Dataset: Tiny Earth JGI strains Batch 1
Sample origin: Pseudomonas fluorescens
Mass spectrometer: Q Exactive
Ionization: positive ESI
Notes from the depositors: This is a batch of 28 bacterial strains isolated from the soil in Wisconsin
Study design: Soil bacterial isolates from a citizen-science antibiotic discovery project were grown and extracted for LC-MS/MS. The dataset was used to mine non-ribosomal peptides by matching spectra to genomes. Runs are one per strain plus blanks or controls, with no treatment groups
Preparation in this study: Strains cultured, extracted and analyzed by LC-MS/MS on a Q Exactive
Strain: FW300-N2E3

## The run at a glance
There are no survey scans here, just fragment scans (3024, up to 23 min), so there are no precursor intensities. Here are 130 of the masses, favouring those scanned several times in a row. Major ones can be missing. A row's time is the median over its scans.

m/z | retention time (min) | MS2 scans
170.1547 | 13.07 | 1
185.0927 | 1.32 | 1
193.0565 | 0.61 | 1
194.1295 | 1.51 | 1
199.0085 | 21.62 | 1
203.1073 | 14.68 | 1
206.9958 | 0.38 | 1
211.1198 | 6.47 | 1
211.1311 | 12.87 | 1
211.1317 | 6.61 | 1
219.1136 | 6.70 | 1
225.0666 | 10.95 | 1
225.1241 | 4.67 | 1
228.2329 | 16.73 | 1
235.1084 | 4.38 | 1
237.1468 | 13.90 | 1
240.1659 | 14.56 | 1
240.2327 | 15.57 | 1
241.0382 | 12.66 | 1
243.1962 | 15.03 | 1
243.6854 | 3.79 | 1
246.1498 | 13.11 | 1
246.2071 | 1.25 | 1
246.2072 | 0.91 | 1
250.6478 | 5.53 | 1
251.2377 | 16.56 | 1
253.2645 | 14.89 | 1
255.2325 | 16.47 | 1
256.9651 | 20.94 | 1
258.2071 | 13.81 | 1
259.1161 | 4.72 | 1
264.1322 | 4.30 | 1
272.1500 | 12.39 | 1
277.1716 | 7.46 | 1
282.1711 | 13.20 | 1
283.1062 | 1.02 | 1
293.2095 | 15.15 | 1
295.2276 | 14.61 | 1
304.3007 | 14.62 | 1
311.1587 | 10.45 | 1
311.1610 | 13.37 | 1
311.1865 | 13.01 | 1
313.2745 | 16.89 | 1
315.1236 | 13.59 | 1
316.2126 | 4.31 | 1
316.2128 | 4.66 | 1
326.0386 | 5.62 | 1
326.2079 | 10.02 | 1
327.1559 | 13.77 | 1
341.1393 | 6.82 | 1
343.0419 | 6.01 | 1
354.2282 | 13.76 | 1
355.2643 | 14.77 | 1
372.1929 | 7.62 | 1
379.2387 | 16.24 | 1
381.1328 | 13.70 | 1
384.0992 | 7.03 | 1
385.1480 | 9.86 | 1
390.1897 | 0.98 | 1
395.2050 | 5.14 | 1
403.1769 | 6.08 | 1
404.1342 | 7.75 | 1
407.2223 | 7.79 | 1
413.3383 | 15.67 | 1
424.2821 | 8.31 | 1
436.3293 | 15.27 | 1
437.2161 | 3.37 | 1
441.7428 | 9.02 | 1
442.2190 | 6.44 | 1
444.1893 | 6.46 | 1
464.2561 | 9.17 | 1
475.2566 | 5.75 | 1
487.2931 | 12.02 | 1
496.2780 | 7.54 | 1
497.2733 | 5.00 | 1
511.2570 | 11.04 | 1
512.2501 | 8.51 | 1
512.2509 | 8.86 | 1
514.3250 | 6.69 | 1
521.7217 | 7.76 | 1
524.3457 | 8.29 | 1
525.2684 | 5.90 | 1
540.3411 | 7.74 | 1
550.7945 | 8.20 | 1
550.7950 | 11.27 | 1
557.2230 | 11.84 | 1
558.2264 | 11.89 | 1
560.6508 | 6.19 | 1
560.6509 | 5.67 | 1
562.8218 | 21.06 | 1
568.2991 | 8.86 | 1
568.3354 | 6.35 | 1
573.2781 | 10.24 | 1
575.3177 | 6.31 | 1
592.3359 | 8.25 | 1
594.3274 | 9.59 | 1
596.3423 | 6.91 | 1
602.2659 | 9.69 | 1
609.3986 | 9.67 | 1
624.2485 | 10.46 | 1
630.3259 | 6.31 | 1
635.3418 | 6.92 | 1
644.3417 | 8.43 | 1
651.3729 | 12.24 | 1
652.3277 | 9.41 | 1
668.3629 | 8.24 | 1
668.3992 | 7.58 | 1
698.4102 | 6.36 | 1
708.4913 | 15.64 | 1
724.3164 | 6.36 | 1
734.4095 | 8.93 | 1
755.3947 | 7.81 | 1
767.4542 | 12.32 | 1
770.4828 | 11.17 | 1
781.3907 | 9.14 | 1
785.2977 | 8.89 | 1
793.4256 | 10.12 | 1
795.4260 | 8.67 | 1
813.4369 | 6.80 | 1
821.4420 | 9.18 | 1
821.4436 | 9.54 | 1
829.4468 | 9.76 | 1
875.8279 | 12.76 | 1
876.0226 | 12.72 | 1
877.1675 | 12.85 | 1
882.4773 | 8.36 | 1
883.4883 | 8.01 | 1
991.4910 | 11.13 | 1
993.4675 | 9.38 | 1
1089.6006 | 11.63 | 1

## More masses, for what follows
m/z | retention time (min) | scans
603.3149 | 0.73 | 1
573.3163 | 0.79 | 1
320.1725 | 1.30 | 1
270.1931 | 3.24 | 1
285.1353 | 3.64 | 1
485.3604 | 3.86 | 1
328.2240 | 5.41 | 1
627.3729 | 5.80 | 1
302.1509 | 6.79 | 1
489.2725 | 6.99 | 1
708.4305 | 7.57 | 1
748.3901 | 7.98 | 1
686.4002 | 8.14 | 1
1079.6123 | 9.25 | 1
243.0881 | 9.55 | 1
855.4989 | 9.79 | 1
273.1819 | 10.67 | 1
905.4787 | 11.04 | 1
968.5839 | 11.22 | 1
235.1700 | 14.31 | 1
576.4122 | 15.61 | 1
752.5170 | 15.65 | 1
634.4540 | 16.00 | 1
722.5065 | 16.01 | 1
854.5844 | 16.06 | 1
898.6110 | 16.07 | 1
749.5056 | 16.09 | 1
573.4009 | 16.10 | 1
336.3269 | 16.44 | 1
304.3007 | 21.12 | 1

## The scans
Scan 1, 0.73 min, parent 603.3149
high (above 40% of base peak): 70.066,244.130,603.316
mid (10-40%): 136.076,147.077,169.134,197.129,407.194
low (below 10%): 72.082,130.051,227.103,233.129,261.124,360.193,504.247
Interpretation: Tentatively CC(C)C(N)C(=O)N1CCCC1C(=O)NC(Cc1ccc(O)cc1)C(=O)N1CCCC1C(=O)NC(CCC(N)=O)C(=O)O or a related isomer (C29H42N6O8, [M+H]+). Class: Polypeptides.
Assigned peaks: 603.316 = precursor; 504.247 = C24H34N5O7+ (loss of C5H9NO); 407.194 = C19H27N4O6+; 360.193 = C19H26N3O4+; 261.124 = C14H17N2O3+; 244.130 = C10H18N3O4+; 233.129 = C13H17N2O2+; 227.103 = C10H15N2O4+; 197.129 = C10H17N2O2+; 169.134 = C9H17N2O+; 147.077 = C5H11N2O3+; 136.076 = C8H10NO+; 130.051 = C5H8NO3+; 72.082 = C4H10N+; 70.066 = C4H8N+
Candidates for C29H42N6O8 [M+H]+, with the chance of each: 0.46 CC(C)C(N)C(=O)N1CCCC1C(=O)NC(Cc1ccc(O)cc1)C(=O)N1CCCC1C(=O)NC(CCC(N)=O)C(=O)O; 0.54 none of these

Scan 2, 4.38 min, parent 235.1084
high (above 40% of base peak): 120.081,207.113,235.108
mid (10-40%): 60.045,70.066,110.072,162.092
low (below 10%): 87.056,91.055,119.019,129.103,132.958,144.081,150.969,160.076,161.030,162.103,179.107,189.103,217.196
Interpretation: Tentatively CYCLO(-PHE-SER), O=C1NC(Cc2ccccc2)C(=O)NC1CO or a related isomer (C12H14N2O3, [M+H]+). Class: Carboxylic acids and derivatives.
Assigned peaks: 235.108 = precursor; 207.113 = C11H15N2O2+ (loss of CO); 189.103 = C11H13N2O+ (loss of CH2O2); 179.107 = C11H15O2+ (loss of CN2O); 162.092 = C10H12NO+ (loss of C2H3NO2); 160.076 = C10H10NO+ (loss of C2H5NO2); 144.081 = C10H10N+ (loss of C2H5NO3); 120.081 = C8H10N+; 91.055 = C7H7+; 87.056 = C3H7N2O+; 70.066 = C4H8N+; 60.045 = C2H6NO+

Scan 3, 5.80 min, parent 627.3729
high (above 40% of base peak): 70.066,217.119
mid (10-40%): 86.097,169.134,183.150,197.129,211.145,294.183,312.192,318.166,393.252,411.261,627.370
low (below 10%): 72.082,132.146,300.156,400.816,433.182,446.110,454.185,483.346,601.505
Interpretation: Tentatively CCC(C)C(NC(=O)C1CCCN1C(=O)C(N)C(C)C)C(=O)NC(C(=O)N1CCCC1C(=O)NC(C(=O)O)C(C)O)C(C)O or a related isomer (C29H50N6O9, [M+H]+). Class: Polypeptides.
Assigned peaks: 627.370 = precursor; 454.185 = C20H28N3O9+; 393.252 = C20H33N4O4+; 318.166 = C13H24N3O6+; 312.192 = C15H26N3O4+; 300.156 = C13H22N3O5+; 294.183 = C15H24N3O3+; 217.119 = C9H17N2O4+; 211.145 = C11H19N2O2+; 197.129 = C10H17N2O2+; 183.150 = C10H19N2O+; 169.134 = C9H17N2O+; 86.097 = C5H12N+; 72.082 = C4H10N+; 70.066 = C4H8N+
Candidates for C29H50N6O9 [M+H]+, with the chance of each: 0.12 CCC(C)C(NC(=O)C1CCCN1C(=O)C(N)C(C)C)C(=O)NC(C(=O)N1CCCC1C(=O)NC(C(=O)O)C(C)O)C(C)O; 0.03 CC(C)CC(NC(=O)C1CCCN1C(=O)C(N)C(C)C)C(=O)NC(C(=O)N1CCCC1C(=O)NC(C(=O)O)C(C)O)C(C)O (in silico); 0.85 none of these

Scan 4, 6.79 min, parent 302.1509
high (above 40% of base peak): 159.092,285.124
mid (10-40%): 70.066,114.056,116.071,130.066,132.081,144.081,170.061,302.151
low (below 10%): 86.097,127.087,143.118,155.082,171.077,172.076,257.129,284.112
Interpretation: Formula C16H19N3O3, ion [M+H]+. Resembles trp-pro (N1(C(=O)C(N)Cc2c[nH]c3ccccc23)CCCC1C(=O)O) but not peak for peak; possibly an isomer. (Carboxylic acids and derivatives).
Assigned peaks: 302.151 = precursor; 285.124 = C16H17N2O3+ (loss of NH3); 257.129 = C15H17N2O2+ (loss of CH3NO); 170.061 = C11H8NO+; 159.092 = C10H11N2+; 144.081 = C10H10N+; 132.081 = C9H10N+

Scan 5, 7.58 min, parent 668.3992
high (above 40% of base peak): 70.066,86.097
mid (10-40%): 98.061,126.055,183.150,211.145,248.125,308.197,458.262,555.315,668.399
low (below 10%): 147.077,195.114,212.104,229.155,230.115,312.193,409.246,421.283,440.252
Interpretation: Tentatively CCC(C)C(N)C(=O)N1CCCC1C(=O)N1CCCC1C(=O)NC(CC(C)C)C(=O)NC(C(=O)NC(CCC(N)=O)C(=O)O)C(C)O or a related isomer (C31H53N7O9, [M+H]+). Class: Polypeptides.
Assigned peaks: 668.399 = precursor; 555.315 = C25H43N6O8+; 458.262 = C20H36N5O7+; 440.252 = C20H34N5O6+; 421.283 = C22H37N4O4+; 409.246 = C20H33N4O5+; 312.193 = C15H26N3O4+; 308.197 = C14H24N6O2+•; 248.125 = C9H18N3O5+; 230.115 = C9H16N3O4+; 229.155 = C11H21N2O3+; 212.104 = C9H14N3O3+; 211.145 = C11H19N2O2+; 195.114 = C10H15N2O2+; 183.150 = C10H19N2O+; 147.077 = C5H11N2O3+; 126.055 = C6H8NO2+; 98.061 = C5H8NO+; 86.097 = C5H12N+; 70.066 = C4H8N+
Candidates for C31H53N7O9 [M+H]+, with the chance of each: 0.20 CCC(C)C(N)C(=O)N1CCCC1C(=O)N1CCCC1C(=O)NC(CC(C)C)C(=O)NC(C(=O)NC(CCC(N)=O)C(=O)O)C(C)O; 0.80 none of these

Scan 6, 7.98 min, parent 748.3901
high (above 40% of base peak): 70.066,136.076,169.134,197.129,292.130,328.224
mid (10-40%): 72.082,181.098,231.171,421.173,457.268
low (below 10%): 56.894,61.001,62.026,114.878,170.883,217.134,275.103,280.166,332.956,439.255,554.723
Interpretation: Tentatively CC(C)CC(NC(=O)C(NC(=O)C1CCCN1C(=O)C(CCC(=O)O)NC(=O)C(CCC(N)=O)NC(=O)C(N)Cc1ccc(O)cc1)C(C)C)C(=O)O or a related isomer (C35H53N7O11, [M+H]+).
Assigned peaks: 439.255 = C20H39O10+; 328.224 = C16H30N3O4+; 292.130 = C14H18N3O4+; 275.103 = C14H15N2O4+; 231.171 = C11H23N2O3+; 217.134 = C13H17N2O+; 197.129 = C10H17N2O2+; 181.098 = C9H13N2O2+; 169.134 = C9H17N2O+; 136.076 = C8H10NO+; 72.082 = C4H10N+; 70.066 = C4H8N+

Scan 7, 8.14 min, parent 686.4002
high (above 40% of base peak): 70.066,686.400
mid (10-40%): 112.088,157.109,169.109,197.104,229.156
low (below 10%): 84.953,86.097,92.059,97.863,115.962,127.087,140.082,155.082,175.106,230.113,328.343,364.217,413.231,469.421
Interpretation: Tentatively CCC(C)C(NC(=O)C1CCCN1C(=O)C(Cc1ccccc1)NC(=O)C1CCCN1C(=O)CNC(=O)C(N)CCCNC(=N)N)C(=O)O or a related isomer (C33H51N9O7, [M+H]+).
Assigned peaks: 686.400 = precursor; 413.231 = C21H29N6O3+; 229.156 = C11H21N2O3+; 197.104 = C8H13N4O2+; 169.109 = C7H13N4O+; 157.109 = C6H13N4O+; 155.082 = C7H11N2O2+; 140.082 = C6H10N3O+; 127.087 = C6H11N2O+; 112.088 = C5H10N3+; 86.097 = C5H12N+; 70.066 = C4H8N+

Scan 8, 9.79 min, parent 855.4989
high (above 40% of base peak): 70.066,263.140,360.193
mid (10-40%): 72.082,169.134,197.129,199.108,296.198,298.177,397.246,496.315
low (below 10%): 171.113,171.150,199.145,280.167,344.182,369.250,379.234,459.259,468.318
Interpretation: Tentatively CC(C)C(NC(=O)C(NC(=O)C1CCCN1C(=O)C(N)C(C)O)C(C)C)C(=O)NC(C(=O)N1CCCC1C(=O)N1CCCC1C(=O)NC(Cc1ccccc1)C(=O)O)C(C)C or a related isomer (C43H66N8O10, [M+H]+). Class: Polypeptides.
Assigned peaks: 369.250 = C17H37O8+; 360.193 = C19H26N3O4+; 344.182 = C15H26N3O6+; 298.177 = C14H24N3O4+; 296.198 = C15H26N3O3+; 280.167 = C14H22N3O3+; 263.140 = C14H19N2O3+; 199.108 = C9H15N2O3+; 197.129 = C10H17N2O2+; 171.113 = C8H15N2O2+; 169.134 = C9H17N2O+; 72.082 = C4H10N+; 70.066 = C4H8N+

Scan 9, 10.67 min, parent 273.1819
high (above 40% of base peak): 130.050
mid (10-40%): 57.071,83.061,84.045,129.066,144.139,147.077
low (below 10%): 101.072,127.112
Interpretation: [M+H]+ of C13H24N2O4; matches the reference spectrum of CCCCCCCC(=O)NC(CCC(N)=O)C(=O)O. Stereochemistry is not determined.
Assigned peaks: 147.077 = C5H11N2O3+ (*NC(CCC(N)=O)C(=O)O); 144.139 = C8H18NO+ (*NC(=O)CCCCCCC); 130.050 = C5H8NO3+ (*C(CCC(N)=O)C(=O)O); 129.066 = C5H9N2O2+; 127.112 = C8H15O+ (*C(=O)CCCCCCC); 101.072 = C4H9N2O+; 84.045 = C4H6NO+; 83.061 = C4H7N2+; 57.071 = C4H9+ (*CCCC)

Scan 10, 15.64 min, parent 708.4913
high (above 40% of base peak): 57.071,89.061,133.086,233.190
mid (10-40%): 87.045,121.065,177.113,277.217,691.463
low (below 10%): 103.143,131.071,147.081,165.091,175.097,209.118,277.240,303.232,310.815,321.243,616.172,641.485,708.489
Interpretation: [M+NH4]+ of C36H66O12; best candidate, uncertain: Octoxynol-11, CC(C)(C)CC(C)(C)c1ccc(OCCOCCOCCOCCOCCOCCOCCOCCOCCOCCOCCO)cc1. Class: Benzene and substituted derivatives.
Assigned peaks: 708.489 = precursor; 691.463 = C36H67O12+ (loss of NH3); 641.485 = C33H69O11+ (loss of C3HNO); 321.243 = C20H33O3+; 277.217 = C18H29O2+; 233.190 = C16H25O+; 209.118 = C12H17O3+; 177.113 = C8H17O4+; 175.097 = C8H15O4+; 165.091 = C10H13O2+; 147.081 = C10H11O+; 133.086 = C6H13O3+; 131.071 = C6H11O3+; 121.065 = C8H9O+; 89.061 = C4H9O2+; 87.045 = C4H7O2+; 57.071 = C4H9+
Candidates for C36H66O12 [M+NH4]+, with the chance of each: 0.63 Octoxynol-11, CC(C)(C)CC(C)(C)c1ccc(OCCOCCOCCOCCOCCOCCOCCOCCOCCOCCOCCO)cc1; 0.03 CCCCCCCCc1ccc(OCCOCCOCCOCCOCCOCCOCCOCCOCCOCCOCCO)cc1; 0.34 none of these

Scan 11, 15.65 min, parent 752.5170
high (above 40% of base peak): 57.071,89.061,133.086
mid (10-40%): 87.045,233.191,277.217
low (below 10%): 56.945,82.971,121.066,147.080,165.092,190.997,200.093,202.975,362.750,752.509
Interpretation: Likely CC(C)(C)CC(C)(C)c1ccc(OCCOCCOCCOCCOCCOCCOCCOCCOCCOCCOCCOCCO)cc1 (C38H70O13, [M+NH4]+). Class: Benzene and substituted derivatives.
Assigned peaks: 277.217 = C18H29O2+ (*CCOCCOc1ccc(C(C)(C)CC(C)(C)C)cc1); 233.191 = C16H25O+ (*CCOc1ccc(C(C)(C)CC(C)(C)C)cc1); 200.093 = C9H14NO4+; 165.092 = C10H13O2+; 147.080 = C10H11O+; 133.086 = C6H13O3+ (*CCOCCOCCO); 121.066 = C8H9O+; 89.061 = C4H9O2+ (*CCOCCO); 87.045 = C4H7O2+; 57.071 = C4H9+ (*C(C)(C)C)
Candidates for C38H70O13 [M+NH4]+, with the chance of each: 0.74 CC(C)(C)CC(C)(C)c1ccc(OCCOCCOCCOCCOCCOCCOCCOCCOCCOCCOCCOCCO)cc1; 0.04 CCCCCCCCc1ccc(OCCOCCOCCOCCOCCOCCOCCOCCOCCOCCOCCOCCO)cc1; 0.22 none of these

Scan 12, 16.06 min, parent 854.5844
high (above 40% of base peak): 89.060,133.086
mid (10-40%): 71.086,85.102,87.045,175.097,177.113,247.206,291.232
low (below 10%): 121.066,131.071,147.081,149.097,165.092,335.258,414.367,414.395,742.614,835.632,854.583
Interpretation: Tentatively CCCCCCCCCc1ccc(OCCOCCOCCOCCOCCOCCOCCOCCOCCOCCOCCOCCOCCOCCO)cc1 or a related isomer (C43H80O15, [M+NH4]+).
Assigned peaks: 854.583 = precursor; 291.232 = C19H31O2+; 247.206 = C17H27O+; 177.113 = C8H17O4+; 175.097 = C8H15O4+; 165.092 = C10H13O2+; 147.081 = C10H11O+; 133.086 = C6H13O3+; 131.071 = C6H11O3+; 121.066 = C8H9O+; 89.060 = C4H9O2+; 87.045 = C4H7O2+; 85.102 = C6H13+; 71.086 = C5H11+
Candidates for C43H80O15 [M+NH4]+, with the chance of each: 0.33 CCCCCCCCCc1ccc(OCCOCCOCCOCCOCCOCCOCCOCCOCCOCCOCCOCCOCCOCCO)cc1; 0.06 CCC(C)CCC(CC)c1ccc(OCCOCCOCCOCCOCCOCCOCCOCCOCCOCCOCCOCCOCCOCCO)cc1; 0.04 CCCCCCC(C)(C)c1ccc(OCCOCCOCCOCCOCCOCCOCCOCCOCCOCCOCCOCCOCCOCCO)cc1; 0.57 none of these

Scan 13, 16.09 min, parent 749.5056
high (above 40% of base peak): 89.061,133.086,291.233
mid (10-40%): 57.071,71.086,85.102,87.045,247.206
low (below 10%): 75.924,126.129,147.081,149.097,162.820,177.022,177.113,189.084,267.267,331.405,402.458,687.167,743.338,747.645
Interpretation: [M+H]+ of C39H72O13; best candidate, uncertain: CCCCCCCCCc1ccc(OCCOCCOCCOCCOCCOCCOCCOCCOCCOCCOCCOCCO)cc1.
Assigned peaks: 291.233 = C19H31O2+; 247.206 = C17H27O+; 177.113 = C8H17O4+; 149.097 = C10H13O+; 147.081 = C10H11O+; 133.086 = C6H13O3+; 89.061 = C4H9O2+; 87.045 = C4H7O2+; 85.102 = C6H13+; 71.086 = C5H11+; 57.071 = C4H9+
Candidates for C39H72O13 [M+H]+, with the chance of each: 0.63 CCCCCCCCCc1ccc(OCCOCCOCCOCCOCCOCCOCCOCCOCCOCCOCCOCCO)cc1; 0.37 none of these

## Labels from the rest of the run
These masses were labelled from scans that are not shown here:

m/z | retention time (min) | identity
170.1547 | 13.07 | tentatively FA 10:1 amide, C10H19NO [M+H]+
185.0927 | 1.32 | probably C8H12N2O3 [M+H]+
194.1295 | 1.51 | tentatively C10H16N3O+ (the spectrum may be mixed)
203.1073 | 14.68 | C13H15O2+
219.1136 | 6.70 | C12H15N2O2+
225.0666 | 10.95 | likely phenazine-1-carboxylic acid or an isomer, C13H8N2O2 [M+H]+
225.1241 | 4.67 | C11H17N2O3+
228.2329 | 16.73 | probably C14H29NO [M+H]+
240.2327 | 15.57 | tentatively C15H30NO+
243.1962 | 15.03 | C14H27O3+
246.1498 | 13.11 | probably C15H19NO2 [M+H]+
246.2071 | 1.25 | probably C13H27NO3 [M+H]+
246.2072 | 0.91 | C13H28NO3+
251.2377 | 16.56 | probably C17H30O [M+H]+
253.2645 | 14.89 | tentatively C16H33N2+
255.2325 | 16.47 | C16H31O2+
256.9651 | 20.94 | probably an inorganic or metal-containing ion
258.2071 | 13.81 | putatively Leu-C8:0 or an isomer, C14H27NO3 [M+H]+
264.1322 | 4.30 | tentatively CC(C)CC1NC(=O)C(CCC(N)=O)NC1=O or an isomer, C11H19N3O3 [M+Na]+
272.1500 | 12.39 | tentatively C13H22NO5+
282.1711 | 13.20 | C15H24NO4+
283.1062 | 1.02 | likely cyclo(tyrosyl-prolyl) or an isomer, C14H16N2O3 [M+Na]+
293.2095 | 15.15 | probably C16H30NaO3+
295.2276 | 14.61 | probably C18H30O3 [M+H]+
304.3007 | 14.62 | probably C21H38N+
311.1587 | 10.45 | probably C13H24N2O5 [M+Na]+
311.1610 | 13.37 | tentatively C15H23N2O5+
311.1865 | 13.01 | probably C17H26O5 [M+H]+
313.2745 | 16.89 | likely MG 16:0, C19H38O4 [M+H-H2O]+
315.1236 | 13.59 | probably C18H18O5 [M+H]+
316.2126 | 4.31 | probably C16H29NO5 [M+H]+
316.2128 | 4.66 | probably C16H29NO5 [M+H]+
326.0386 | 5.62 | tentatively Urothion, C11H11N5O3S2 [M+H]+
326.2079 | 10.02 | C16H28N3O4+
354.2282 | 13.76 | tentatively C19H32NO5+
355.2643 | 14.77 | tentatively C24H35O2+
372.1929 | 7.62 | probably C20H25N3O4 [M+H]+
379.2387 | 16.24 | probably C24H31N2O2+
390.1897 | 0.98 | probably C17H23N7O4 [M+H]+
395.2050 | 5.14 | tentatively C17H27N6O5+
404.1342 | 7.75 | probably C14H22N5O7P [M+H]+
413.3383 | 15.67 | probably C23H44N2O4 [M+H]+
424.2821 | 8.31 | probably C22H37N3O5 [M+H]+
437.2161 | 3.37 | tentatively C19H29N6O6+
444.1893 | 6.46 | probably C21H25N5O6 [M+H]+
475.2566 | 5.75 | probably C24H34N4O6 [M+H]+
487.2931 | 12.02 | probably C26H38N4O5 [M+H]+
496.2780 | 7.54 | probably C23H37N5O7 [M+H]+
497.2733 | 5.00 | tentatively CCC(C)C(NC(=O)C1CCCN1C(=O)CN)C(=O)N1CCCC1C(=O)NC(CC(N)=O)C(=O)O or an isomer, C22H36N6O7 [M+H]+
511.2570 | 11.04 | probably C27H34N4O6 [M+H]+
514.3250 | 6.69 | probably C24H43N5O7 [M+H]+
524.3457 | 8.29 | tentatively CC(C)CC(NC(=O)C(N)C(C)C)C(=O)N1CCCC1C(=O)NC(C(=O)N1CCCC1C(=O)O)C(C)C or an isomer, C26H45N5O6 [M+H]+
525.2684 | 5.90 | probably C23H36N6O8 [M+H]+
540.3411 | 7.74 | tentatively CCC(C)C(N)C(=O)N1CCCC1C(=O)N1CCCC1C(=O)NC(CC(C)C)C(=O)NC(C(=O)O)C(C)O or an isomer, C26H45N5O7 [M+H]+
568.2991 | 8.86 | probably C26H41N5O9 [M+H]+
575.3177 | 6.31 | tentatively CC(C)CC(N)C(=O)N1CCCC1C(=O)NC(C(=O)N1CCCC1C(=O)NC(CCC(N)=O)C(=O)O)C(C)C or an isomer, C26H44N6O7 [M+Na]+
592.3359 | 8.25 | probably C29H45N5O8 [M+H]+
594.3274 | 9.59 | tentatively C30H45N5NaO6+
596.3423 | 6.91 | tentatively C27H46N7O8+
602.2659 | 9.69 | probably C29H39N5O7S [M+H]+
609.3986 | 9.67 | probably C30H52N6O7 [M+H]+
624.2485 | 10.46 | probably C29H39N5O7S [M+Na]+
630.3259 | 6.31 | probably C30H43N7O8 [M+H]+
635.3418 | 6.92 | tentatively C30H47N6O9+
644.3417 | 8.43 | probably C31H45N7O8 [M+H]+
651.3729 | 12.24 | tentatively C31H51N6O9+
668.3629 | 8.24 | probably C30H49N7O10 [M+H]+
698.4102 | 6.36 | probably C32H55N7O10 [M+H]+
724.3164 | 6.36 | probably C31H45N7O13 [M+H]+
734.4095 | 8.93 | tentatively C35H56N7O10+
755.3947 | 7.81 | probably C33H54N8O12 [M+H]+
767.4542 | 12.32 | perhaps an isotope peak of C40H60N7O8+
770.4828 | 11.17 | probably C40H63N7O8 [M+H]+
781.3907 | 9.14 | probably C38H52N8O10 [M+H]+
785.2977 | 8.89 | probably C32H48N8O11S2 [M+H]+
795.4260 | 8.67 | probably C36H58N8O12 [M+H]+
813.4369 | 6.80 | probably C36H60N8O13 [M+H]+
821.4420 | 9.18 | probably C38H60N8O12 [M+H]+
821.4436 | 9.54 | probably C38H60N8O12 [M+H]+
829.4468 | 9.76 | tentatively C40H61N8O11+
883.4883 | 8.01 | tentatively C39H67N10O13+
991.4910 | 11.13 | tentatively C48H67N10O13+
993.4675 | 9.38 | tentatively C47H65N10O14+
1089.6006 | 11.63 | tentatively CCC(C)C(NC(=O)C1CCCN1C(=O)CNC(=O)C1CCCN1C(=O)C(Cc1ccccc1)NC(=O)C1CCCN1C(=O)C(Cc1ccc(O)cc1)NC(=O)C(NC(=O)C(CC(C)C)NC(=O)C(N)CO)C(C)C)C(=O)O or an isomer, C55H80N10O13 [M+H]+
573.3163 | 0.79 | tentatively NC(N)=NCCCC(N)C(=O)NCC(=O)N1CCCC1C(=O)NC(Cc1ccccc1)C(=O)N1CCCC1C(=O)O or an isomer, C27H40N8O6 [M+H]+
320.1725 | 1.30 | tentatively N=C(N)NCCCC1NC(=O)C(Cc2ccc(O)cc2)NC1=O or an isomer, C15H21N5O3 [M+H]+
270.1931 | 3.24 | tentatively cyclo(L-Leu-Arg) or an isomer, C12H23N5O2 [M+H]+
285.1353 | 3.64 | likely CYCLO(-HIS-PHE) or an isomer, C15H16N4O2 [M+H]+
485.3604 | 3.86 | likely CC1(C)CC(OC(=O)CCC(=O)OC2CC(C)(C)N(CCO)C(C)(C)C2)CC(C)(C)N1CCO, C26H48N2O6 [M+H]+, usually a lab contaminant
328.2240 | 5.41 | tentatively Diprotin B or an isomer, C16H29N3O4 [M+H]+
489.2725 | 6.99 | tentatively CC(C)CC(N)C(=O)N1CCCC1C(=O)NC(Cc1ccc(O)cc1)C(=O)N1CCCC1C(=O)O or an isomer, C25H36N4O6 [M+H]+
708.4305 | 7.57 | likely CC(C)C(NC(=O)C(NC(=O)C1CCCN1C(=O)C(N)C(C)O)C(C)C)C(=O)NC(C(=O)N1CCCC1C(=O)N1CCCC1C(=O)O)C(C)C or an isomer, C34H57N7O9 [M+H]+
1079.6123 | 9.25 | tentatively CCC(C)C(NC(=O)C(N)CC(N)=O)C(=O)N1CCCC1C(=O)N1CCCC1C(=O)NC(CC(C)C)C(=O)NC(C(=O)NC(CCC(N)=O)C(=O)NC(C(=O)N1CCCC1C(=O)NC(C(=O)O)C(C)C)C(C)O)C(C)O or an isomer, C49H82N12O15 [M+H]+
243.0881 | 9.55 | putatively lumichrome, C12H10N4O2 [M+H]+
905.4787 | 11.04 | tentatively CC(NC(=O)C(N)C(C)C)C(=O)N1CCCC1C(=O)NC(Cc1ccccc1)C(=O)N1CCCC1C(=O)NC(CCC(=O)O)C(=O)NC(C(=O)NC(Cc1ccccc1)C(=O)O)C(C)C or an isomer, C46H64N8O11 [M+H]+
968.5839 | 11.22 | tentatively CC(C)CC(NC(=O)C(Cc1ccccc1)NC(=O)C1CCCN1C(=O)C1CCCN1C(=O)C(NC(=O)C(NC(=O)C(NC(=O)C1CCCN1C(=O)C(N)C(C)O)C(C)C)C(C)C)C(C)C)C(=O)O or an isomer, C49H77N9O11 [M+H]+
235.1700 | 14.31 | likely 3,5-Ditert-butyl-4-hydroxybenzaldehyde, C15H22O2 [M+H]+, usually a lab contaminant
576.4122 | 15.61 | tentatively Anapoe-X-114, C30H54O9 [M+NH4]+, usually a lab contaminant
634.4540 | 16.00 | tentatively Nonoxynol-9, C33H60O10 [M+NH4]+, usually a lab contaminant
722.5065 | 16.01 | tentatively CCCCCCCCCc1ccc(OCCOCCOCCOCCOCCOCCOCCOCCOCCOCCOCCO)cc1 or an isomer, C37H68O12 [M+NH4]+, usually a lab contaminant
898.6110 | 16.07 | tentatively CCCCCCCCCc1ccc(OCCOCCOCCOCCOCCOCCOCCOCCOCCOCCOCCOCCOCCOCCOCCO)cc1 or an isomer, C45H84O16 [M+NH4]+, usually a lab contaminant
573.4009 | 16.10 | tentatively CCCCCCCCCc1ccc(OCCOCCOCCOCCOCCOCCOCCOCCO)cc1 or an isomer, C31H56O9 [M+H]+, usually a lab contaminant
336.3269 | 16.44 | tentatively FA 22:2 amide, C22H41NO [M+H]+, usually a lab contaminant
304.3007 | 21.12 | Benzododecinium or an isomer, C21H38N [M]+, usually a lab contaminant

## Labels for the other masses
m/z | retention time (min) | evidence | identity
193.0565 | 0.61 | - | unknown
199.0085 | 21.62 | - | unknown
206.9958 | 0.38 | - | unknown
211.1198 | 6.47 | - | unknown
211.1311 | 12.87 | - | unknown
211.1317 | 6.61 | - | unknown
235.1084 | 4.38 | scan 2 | tentatively CYCLO(-PHE-SER) or an isomer, C12H14N2O3 [M+H]+
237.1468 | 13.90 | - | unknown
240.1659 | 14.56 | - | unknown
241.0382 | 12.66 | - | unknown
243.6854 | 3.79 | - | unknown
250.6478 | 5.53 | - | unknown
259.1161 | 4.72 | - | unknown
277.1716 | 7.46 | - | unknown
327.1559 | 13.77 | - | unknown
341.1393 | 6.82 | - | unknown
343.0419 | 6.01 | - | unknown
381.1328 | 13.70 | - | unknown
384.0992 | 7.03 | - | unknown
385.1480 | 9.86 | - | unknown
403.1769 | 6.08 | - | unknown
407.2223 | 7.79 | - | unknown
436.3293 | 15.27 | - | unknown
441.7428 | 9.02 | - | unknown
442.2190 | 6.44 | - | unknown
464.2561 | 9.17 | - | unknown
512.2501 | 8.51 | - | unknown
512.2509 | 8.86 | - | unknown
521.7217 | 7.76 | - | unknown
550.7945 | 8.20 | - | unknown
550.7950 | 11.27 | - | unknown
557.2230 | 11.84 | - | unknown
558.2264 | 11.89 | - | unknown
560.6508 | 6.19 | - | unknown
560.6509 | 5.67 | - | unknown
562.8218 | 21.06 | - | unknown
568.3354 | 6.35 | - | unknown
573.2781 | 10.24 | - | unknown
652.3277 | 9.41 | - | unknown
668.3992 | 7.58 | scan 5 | tentatively CCC(C)C(N)C(=O)N1CCCC1C(=O)N1CCCC1C(=O)NC(CC(C)C)C(=O)NC(C(=O)NC(CCC(N)=O)C(=O)O)C(C)O or an isomer, C31H53N7O9 [M+H]+
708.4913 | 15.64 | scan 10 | tentatively Octoxynol-11, C36H66O12 [M+NH4]+, usually a lab contaminant
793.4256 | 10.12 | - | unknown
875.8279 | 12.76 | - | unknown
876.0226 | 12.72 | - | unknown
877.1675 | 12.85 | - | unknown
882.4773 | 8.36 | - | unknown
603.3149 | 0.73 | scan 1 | tentatively CC(C)C(N)C(=O)N1CCCC1C(=O)NC(Cc1ccc(O)cc1)C(=O)N1CCCC1C(=O)NC(CCC(N)=O)C(=O)O or an isomer, C29H42N6O8 [M+H]+
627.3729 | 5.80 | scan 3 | tentatively CCC(C)C(NC(=O)C1CCCN1C(=O)C(N)C(C)C)C(=O)NC(C(=O)N1CCCC1C(=O)NC(C(=O)O)C(C)O)C(C)O or an isomer, C29H50N6O9 [M+H]+
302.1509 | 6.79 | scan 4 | tentatively trp-pro or an isomer, C16H19N3O3 [M+H]+
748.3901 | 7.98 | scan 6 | tentatively CC(C)CC(NC(=O)C(NC(=O)C1CCCN1C(=O)C(CCC(=O)O)NC(=O)C(CCC(N)=O)NC(=O)C(N)Cc1ccc(O)cc1)C(C)C)C(=O)O or an isomer, C35H53N7O11 [M+H]+
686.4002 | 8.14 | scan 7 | tentatively CCC(C)C(NC(=O)C1CCCN1C(=O)C(Cc1ccccc1)NC(=O)C1CCCN1C(=O)CNC(=O)C(N)CCCNC(=N)N)C(=O)O or an isomer, C33H51N9O7 [M+H]+
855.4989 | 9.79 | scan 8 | tentatively CC(C)C(NC(=O)C(NC(=O)C1CCCN1C(=O)C(N)C(C)O)C(C)C)C(=O)NC(C(=O)N1CCCC1C(=O)N1CCCC1C(=O)NC(Cc1ccccc1)C(=O)O)C(C)C or an isomer, C43H66N8O10 [M+H]+
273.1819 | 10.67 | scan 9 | putatively CCCCCCCC(=O)NC(CCC(N)=O)C(=O)O, C13H24N2O4 [M+H]+
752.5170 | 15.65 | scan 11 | likely CC(C)(C)CC(C)(C)c1ccc(OCCOCCOCCOCCOCCOCCOCCOCCOCCOCCOCCOCCO)cc1, C38H70O13 [M+NH4]+, usually a lab contaminant
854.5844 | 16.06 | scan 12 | tentatively CCCCCCCCCc1ccc(OCCOCCOCCOCCOCCOCCOCCOCCOCCOCCOCCOCCOCCOCCO)cc1 or an isomer, C43H80O15 [M+NH4]+, usually a lab contaminant
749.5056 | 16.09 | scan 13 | tentatively CCCCCCCCCc1ccc(OCCOCCOCCOCCOCCOCCOCCOCCOCCOCCOCCOCCO)cc1, C39H72O13 [M+H]+, usually a lab contaminant

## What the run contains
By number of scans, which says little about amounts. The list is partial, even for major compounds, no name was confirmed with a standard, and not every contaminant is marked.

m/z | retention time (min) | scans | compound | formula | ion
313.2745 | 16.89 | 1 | likely MG 16:0 | C19H38O4 | [M+H-H2O]+
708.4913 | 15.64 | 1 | tentatively Octoxynol-11, usually a lab contaminant | C36H66O12 | [M+NH4]+
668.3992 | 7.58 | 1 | tentatively CCC(C)C(N)C(=O)N1CCCC1C(=O)N1CCCC1C(=O)NC(CC(C)C)C(=O)NC(C(=O)NC(CCC(N)=O)C(=O)O)C(C)O or an isomer | C31H53N7O9 | [M+H]+
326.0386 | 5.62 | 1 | tentatively Urothion | C11H11N5O3S2 | [M+H]+
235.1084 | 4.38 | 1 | tentatively CYCLO(-PHE-SER) or an isomer | C12H14N2O3 | [M+H]+
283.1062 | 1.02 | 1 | likely cyclo(tyrosyl-prolyl) or an isomer | C14H16N2O3 | [M+Na]+
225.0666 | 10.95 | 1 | likely phenazine-1-carboxylic acid or an isomer | C13H8N2O2 | [M+H]+
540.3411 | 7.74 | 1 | tentatively CCC(C)C(N)C(=O)N1CCCC1C(=O)N1CCCC1C(=O)NC(CC(C)C)C(=O)NC(C(=O)O)C(C)O or an isomer | C26H45N5O7 | [M+H]+
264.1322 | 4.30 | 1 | tentatively CC(C)CC1NC(=O)C(CCC(N)=O)NC1=O or an isomer | C11H19N3O3 | [M+Na]+
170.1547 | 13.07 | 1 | tentatively FA 10:1 amide | C10H19NO | [M+H]+
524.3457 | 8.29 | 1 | tentatively CC(C)CC(NC(=O)C(N)C(C)C)C(=O)N1CCCC1C(=O)NC(C(=O)N1CCCC1C(=O)O)C(C)C or an isomer | C26H45N5O6 | [M+H]+
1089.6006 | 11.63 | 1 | tentatively CCC(C)C(NC(=O)C1CCCN1C(=O)CNC(=O)C1CCCN1C(=O)C(Cc1ccccc1)NC(=O)C1CCCN1C(=O)C(Cc1ccc(O)cc1)NC(=O)C(NC(=O)C(CC(C)C)NC(=O)C(N)CO)C(C)C)C(=O)O or an isomer | C55H80N10O13 | [M+H]+
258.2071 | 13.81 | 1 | putatively Leu-C8:0 or an isomer | C14H27NO3 | [M+H]+
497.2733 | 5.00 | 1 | tentatively CCC(C)C(NC(=O)C1CCCN1C(=O)CN)C(=O)N1CCCC1C(=O)NC(CC(N)=O)C(=O)O or an isomer | C22H36N6O7 | [M+H]+
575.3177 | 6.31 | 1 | tentatively CC(C)CC(N)C(=O)N1CCCC1C(=O)NC(C(=O)N1CCCC1C(=O)NC(CCC(N)=O)C(=O)O)C(C)C or an isomer | C26H44N6O7 | [M+Na]+
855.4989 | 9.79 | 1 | tentatively CC(C)C(NC(=O)C(NC(=O)C1CCCN1C(=O)C(N)C(C)O)C(C)C)C(=O)NC(C(=O)N1CCCC1C(=O)N1CCCC1C(=O)NC(Cc1ccccc1)C(=O)O)C(C)C or an isomer | C43H66N8O10 | [M+H]+
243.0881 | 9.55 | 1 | putatively lumichrome | C12H10N4O2 | [M+H]+
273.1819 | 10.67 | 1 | putatively CCCCCCCC(=O)NC(CCC(N)=O)C(=O)O | C13H24N2O4 | [M+H]+
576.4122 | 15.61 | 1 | tentatively Anapoe-X-114, usually a lab contaminant | C30H54O9 | [M+NH4]+
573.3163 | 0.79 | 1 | tentatively NC(N)=NCCCC(N)C(=O)NCC(=O)N1CCCC1C(=O)NC(Cc1ccccc1)C(=O)N1CCCC1C(=O)O or an isomer | C27H40N8O6 | [M+H]+
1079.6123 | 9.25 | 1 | tentatively CCC(C)C(NC(=O)C(N)CC(N)=O)C(=O)N1CCCC1C(=O)N1CCCC1C(=O)NC(CC(C)C)C(=O)NC(C(=O)NC(CCC(N)=O)C(=O)NC(C(=O)N1CCCC1C(=O)NC(C(=O)O)C(C)C)C(C)O)C(C)O or an isomer | C49H82N12O15 | [M+H]+
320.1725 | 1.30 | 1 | tentatively N=C(N)NCCCC1NC(=O)C(Cc2ccc(O)cc2)NC1=O or an isomer | C15H21N5O3 | [M+H]+
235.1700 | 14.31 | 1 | likely 3,5-Ditert-butyl-4-hydroxybenzaldehyde, usually a lab contaminant | C15H22O2 | [M+H]+
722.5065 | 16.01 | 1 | tentatively CCCCCCCCCc1ccc(OCCOCCOCCOCCOCCOCCOCCOCCOCCOCCOCCO)cc1 or an isomer, usually a lab contaminant | C37H68O12 | [M+NH4]+
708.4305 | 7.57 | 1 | likely CC(C)C(NC(=O)C(NC(=O)C1CCCN1C(=O)C(N)C(C)O)C(C)C)C(=O)NC(C(=O)N1CCCC1C(=O)N1CCCC1C(=O)O)C(C)C or an isomer | C34H57N7O9 | [M+H]+
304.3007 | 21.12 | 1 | Benzododecinium or an isomer, usually a lab contaminant | C21H38N | [M]+
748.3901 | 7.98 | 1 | tentatively CC(C)CC(NC(=O)C(NC(=O)C1CCCN1C(=O)C(CCC(=O)O)NC(=O)C(CCC(N)=O)NC(=O)C(N)Cc1ccc(O)cc1)C(C)C)C(=O)O or an isomer | C35H53N7O11 | [M+H]+
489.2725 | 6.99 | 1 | tentatively CC(C)CC(N)C(=O)N1CCCC1C(=O)NC(Cc1ccc(O)cc1)C(=O)N1CCCC1C(=O)O or an isomer | C25H36N4O6 | [M+H]+
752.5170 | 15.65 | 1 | likely CC(C)(C)CC(C)(C)c1ccc(OCCOCCOCCOCCOCCOCCOCCOCCOCCOCCOCCOCCO)cc1, usually a lab contaminant | C38H70O13 | [M+NH4]+
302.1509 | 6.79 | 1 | tentatively trp-pro or an isomer | C16H19N3O3 | [M+H]+
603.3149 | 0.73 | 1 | tentatively CC(C)C(N)C(=O)N1CCCC1C(=O)NC(Cc1ccc(O)cc1)C(=O)N1CCCC1C(=O)NC(CCC(N)=O)C(=O)O or an isomer | C29H42N6O8 | [M+H]+
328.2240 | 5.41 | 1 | tentatively Diprotin B or an isomer | C16H29N3O4 | [M+H]+
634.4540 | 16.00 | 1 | tentatively Nonoxynol-9, usually a lab contaminant | C33H60O10 | [M+NH4]+
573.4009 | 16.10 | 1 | tentatively CCCCCCCCCc1ccc(OCCOCCOCCOCCOCCOCCOCCOCCO)cc1 or an isomer, usually a lab contaminant | C31H56O9 | [M+H]+
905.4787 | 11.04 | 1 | tentatively CC(NC(=O)C(N)C(C)C)C(=O)N1CCCC1C(=O)NC(Cc1ccccc1)C(=O)N1CCCC1C(=O)NC(CCC(=O)O)C(=O)NC(C(=O)NC(Cc1ccccc1)C(=O)O)C(C)C or an isomer | C46H64N8O11 | [M+H]+
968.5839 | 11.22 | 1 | tentatively CC(C)CC(NC(=O)C(Cc1ccccc1)NC(=O)C1CCCN1C(=O)C1CCCN1C(=O)C(NC(=O)C(NC(=O)C(NC(=O)C1CCCN1C(=O)C(N)C(C)O)C(C)C)C(C)C)C(C)C)C(=O)O or an isomer | C49H77N9O11 | [M+H]+
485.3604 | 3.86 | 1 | likely CC1(C)CC(OC(=O)CCC(=O)OC2CC(C)(C)N(CCO)C(C)(C)C2)CC(C)(C)N1CCO, usually a lab contaminant | C26H48N2O6 | [M+H]+
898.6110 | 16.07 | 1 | tentatively CCCCCCCCCc1ccc(OCCOCCOCCOCCOCCOCCOCCOCCOCCOCCOCCOCCOCCOCCOCCO)cc1 or an isomer, usually a lab contaminant | C45H84O16 | [M+NH4]+
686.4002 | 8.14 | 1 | tentatively CCC(C)C(NC(=O)C1CCCN1C(=O)C(Cc1ccccc1)NC(=O)C1CCCN1C(=O)CNC(=O)C(N)CCCNC(=N)N)C(=O)O or an isomer | C33H51N9O7 | [M+H]+
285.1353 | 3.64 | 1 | likely CYCLO(-HIS-PHE) or an isomer | C15H16N4O2 | [M+H]+
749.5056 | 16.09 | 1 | tentatively CCCCCCCCCc1ccc(OCCOCCOCCOCCOCCOCCOCCOCCOCCOCCOCCOCCO)cc1, usually a lab contaminant | C39H72O13 | [M+H]+
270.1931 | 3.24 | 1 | tentatively cyclo(L-Leu-Arg) or an isomer | C12H23N5O2 | [M+H]+
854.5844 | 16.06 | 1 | tentatively CCCCCCCCCc1ccc(OCCOCCOCCOCCOCCOCCOCCOCCOCCOCCOCCOCCOCCOCCO)cc1 or an isomer, usually a lab contaminant | C43H80O15 | [M+NH4]+
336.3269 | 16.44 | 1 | tentatively FA 22:2 amide, usually a lab contaminant | C22H41NO | [M+H]+
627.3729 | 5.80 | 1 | tentatively CCC(C)C(NC(=O)C1CCCN1C(=O)C(N)C(C)C)C(=O)NC(C(=O)N1CCCC1C(=O)NC(C(=O)O)C(C)O)C(C)O or an isomer | C29H50N6O9 | [M+H]+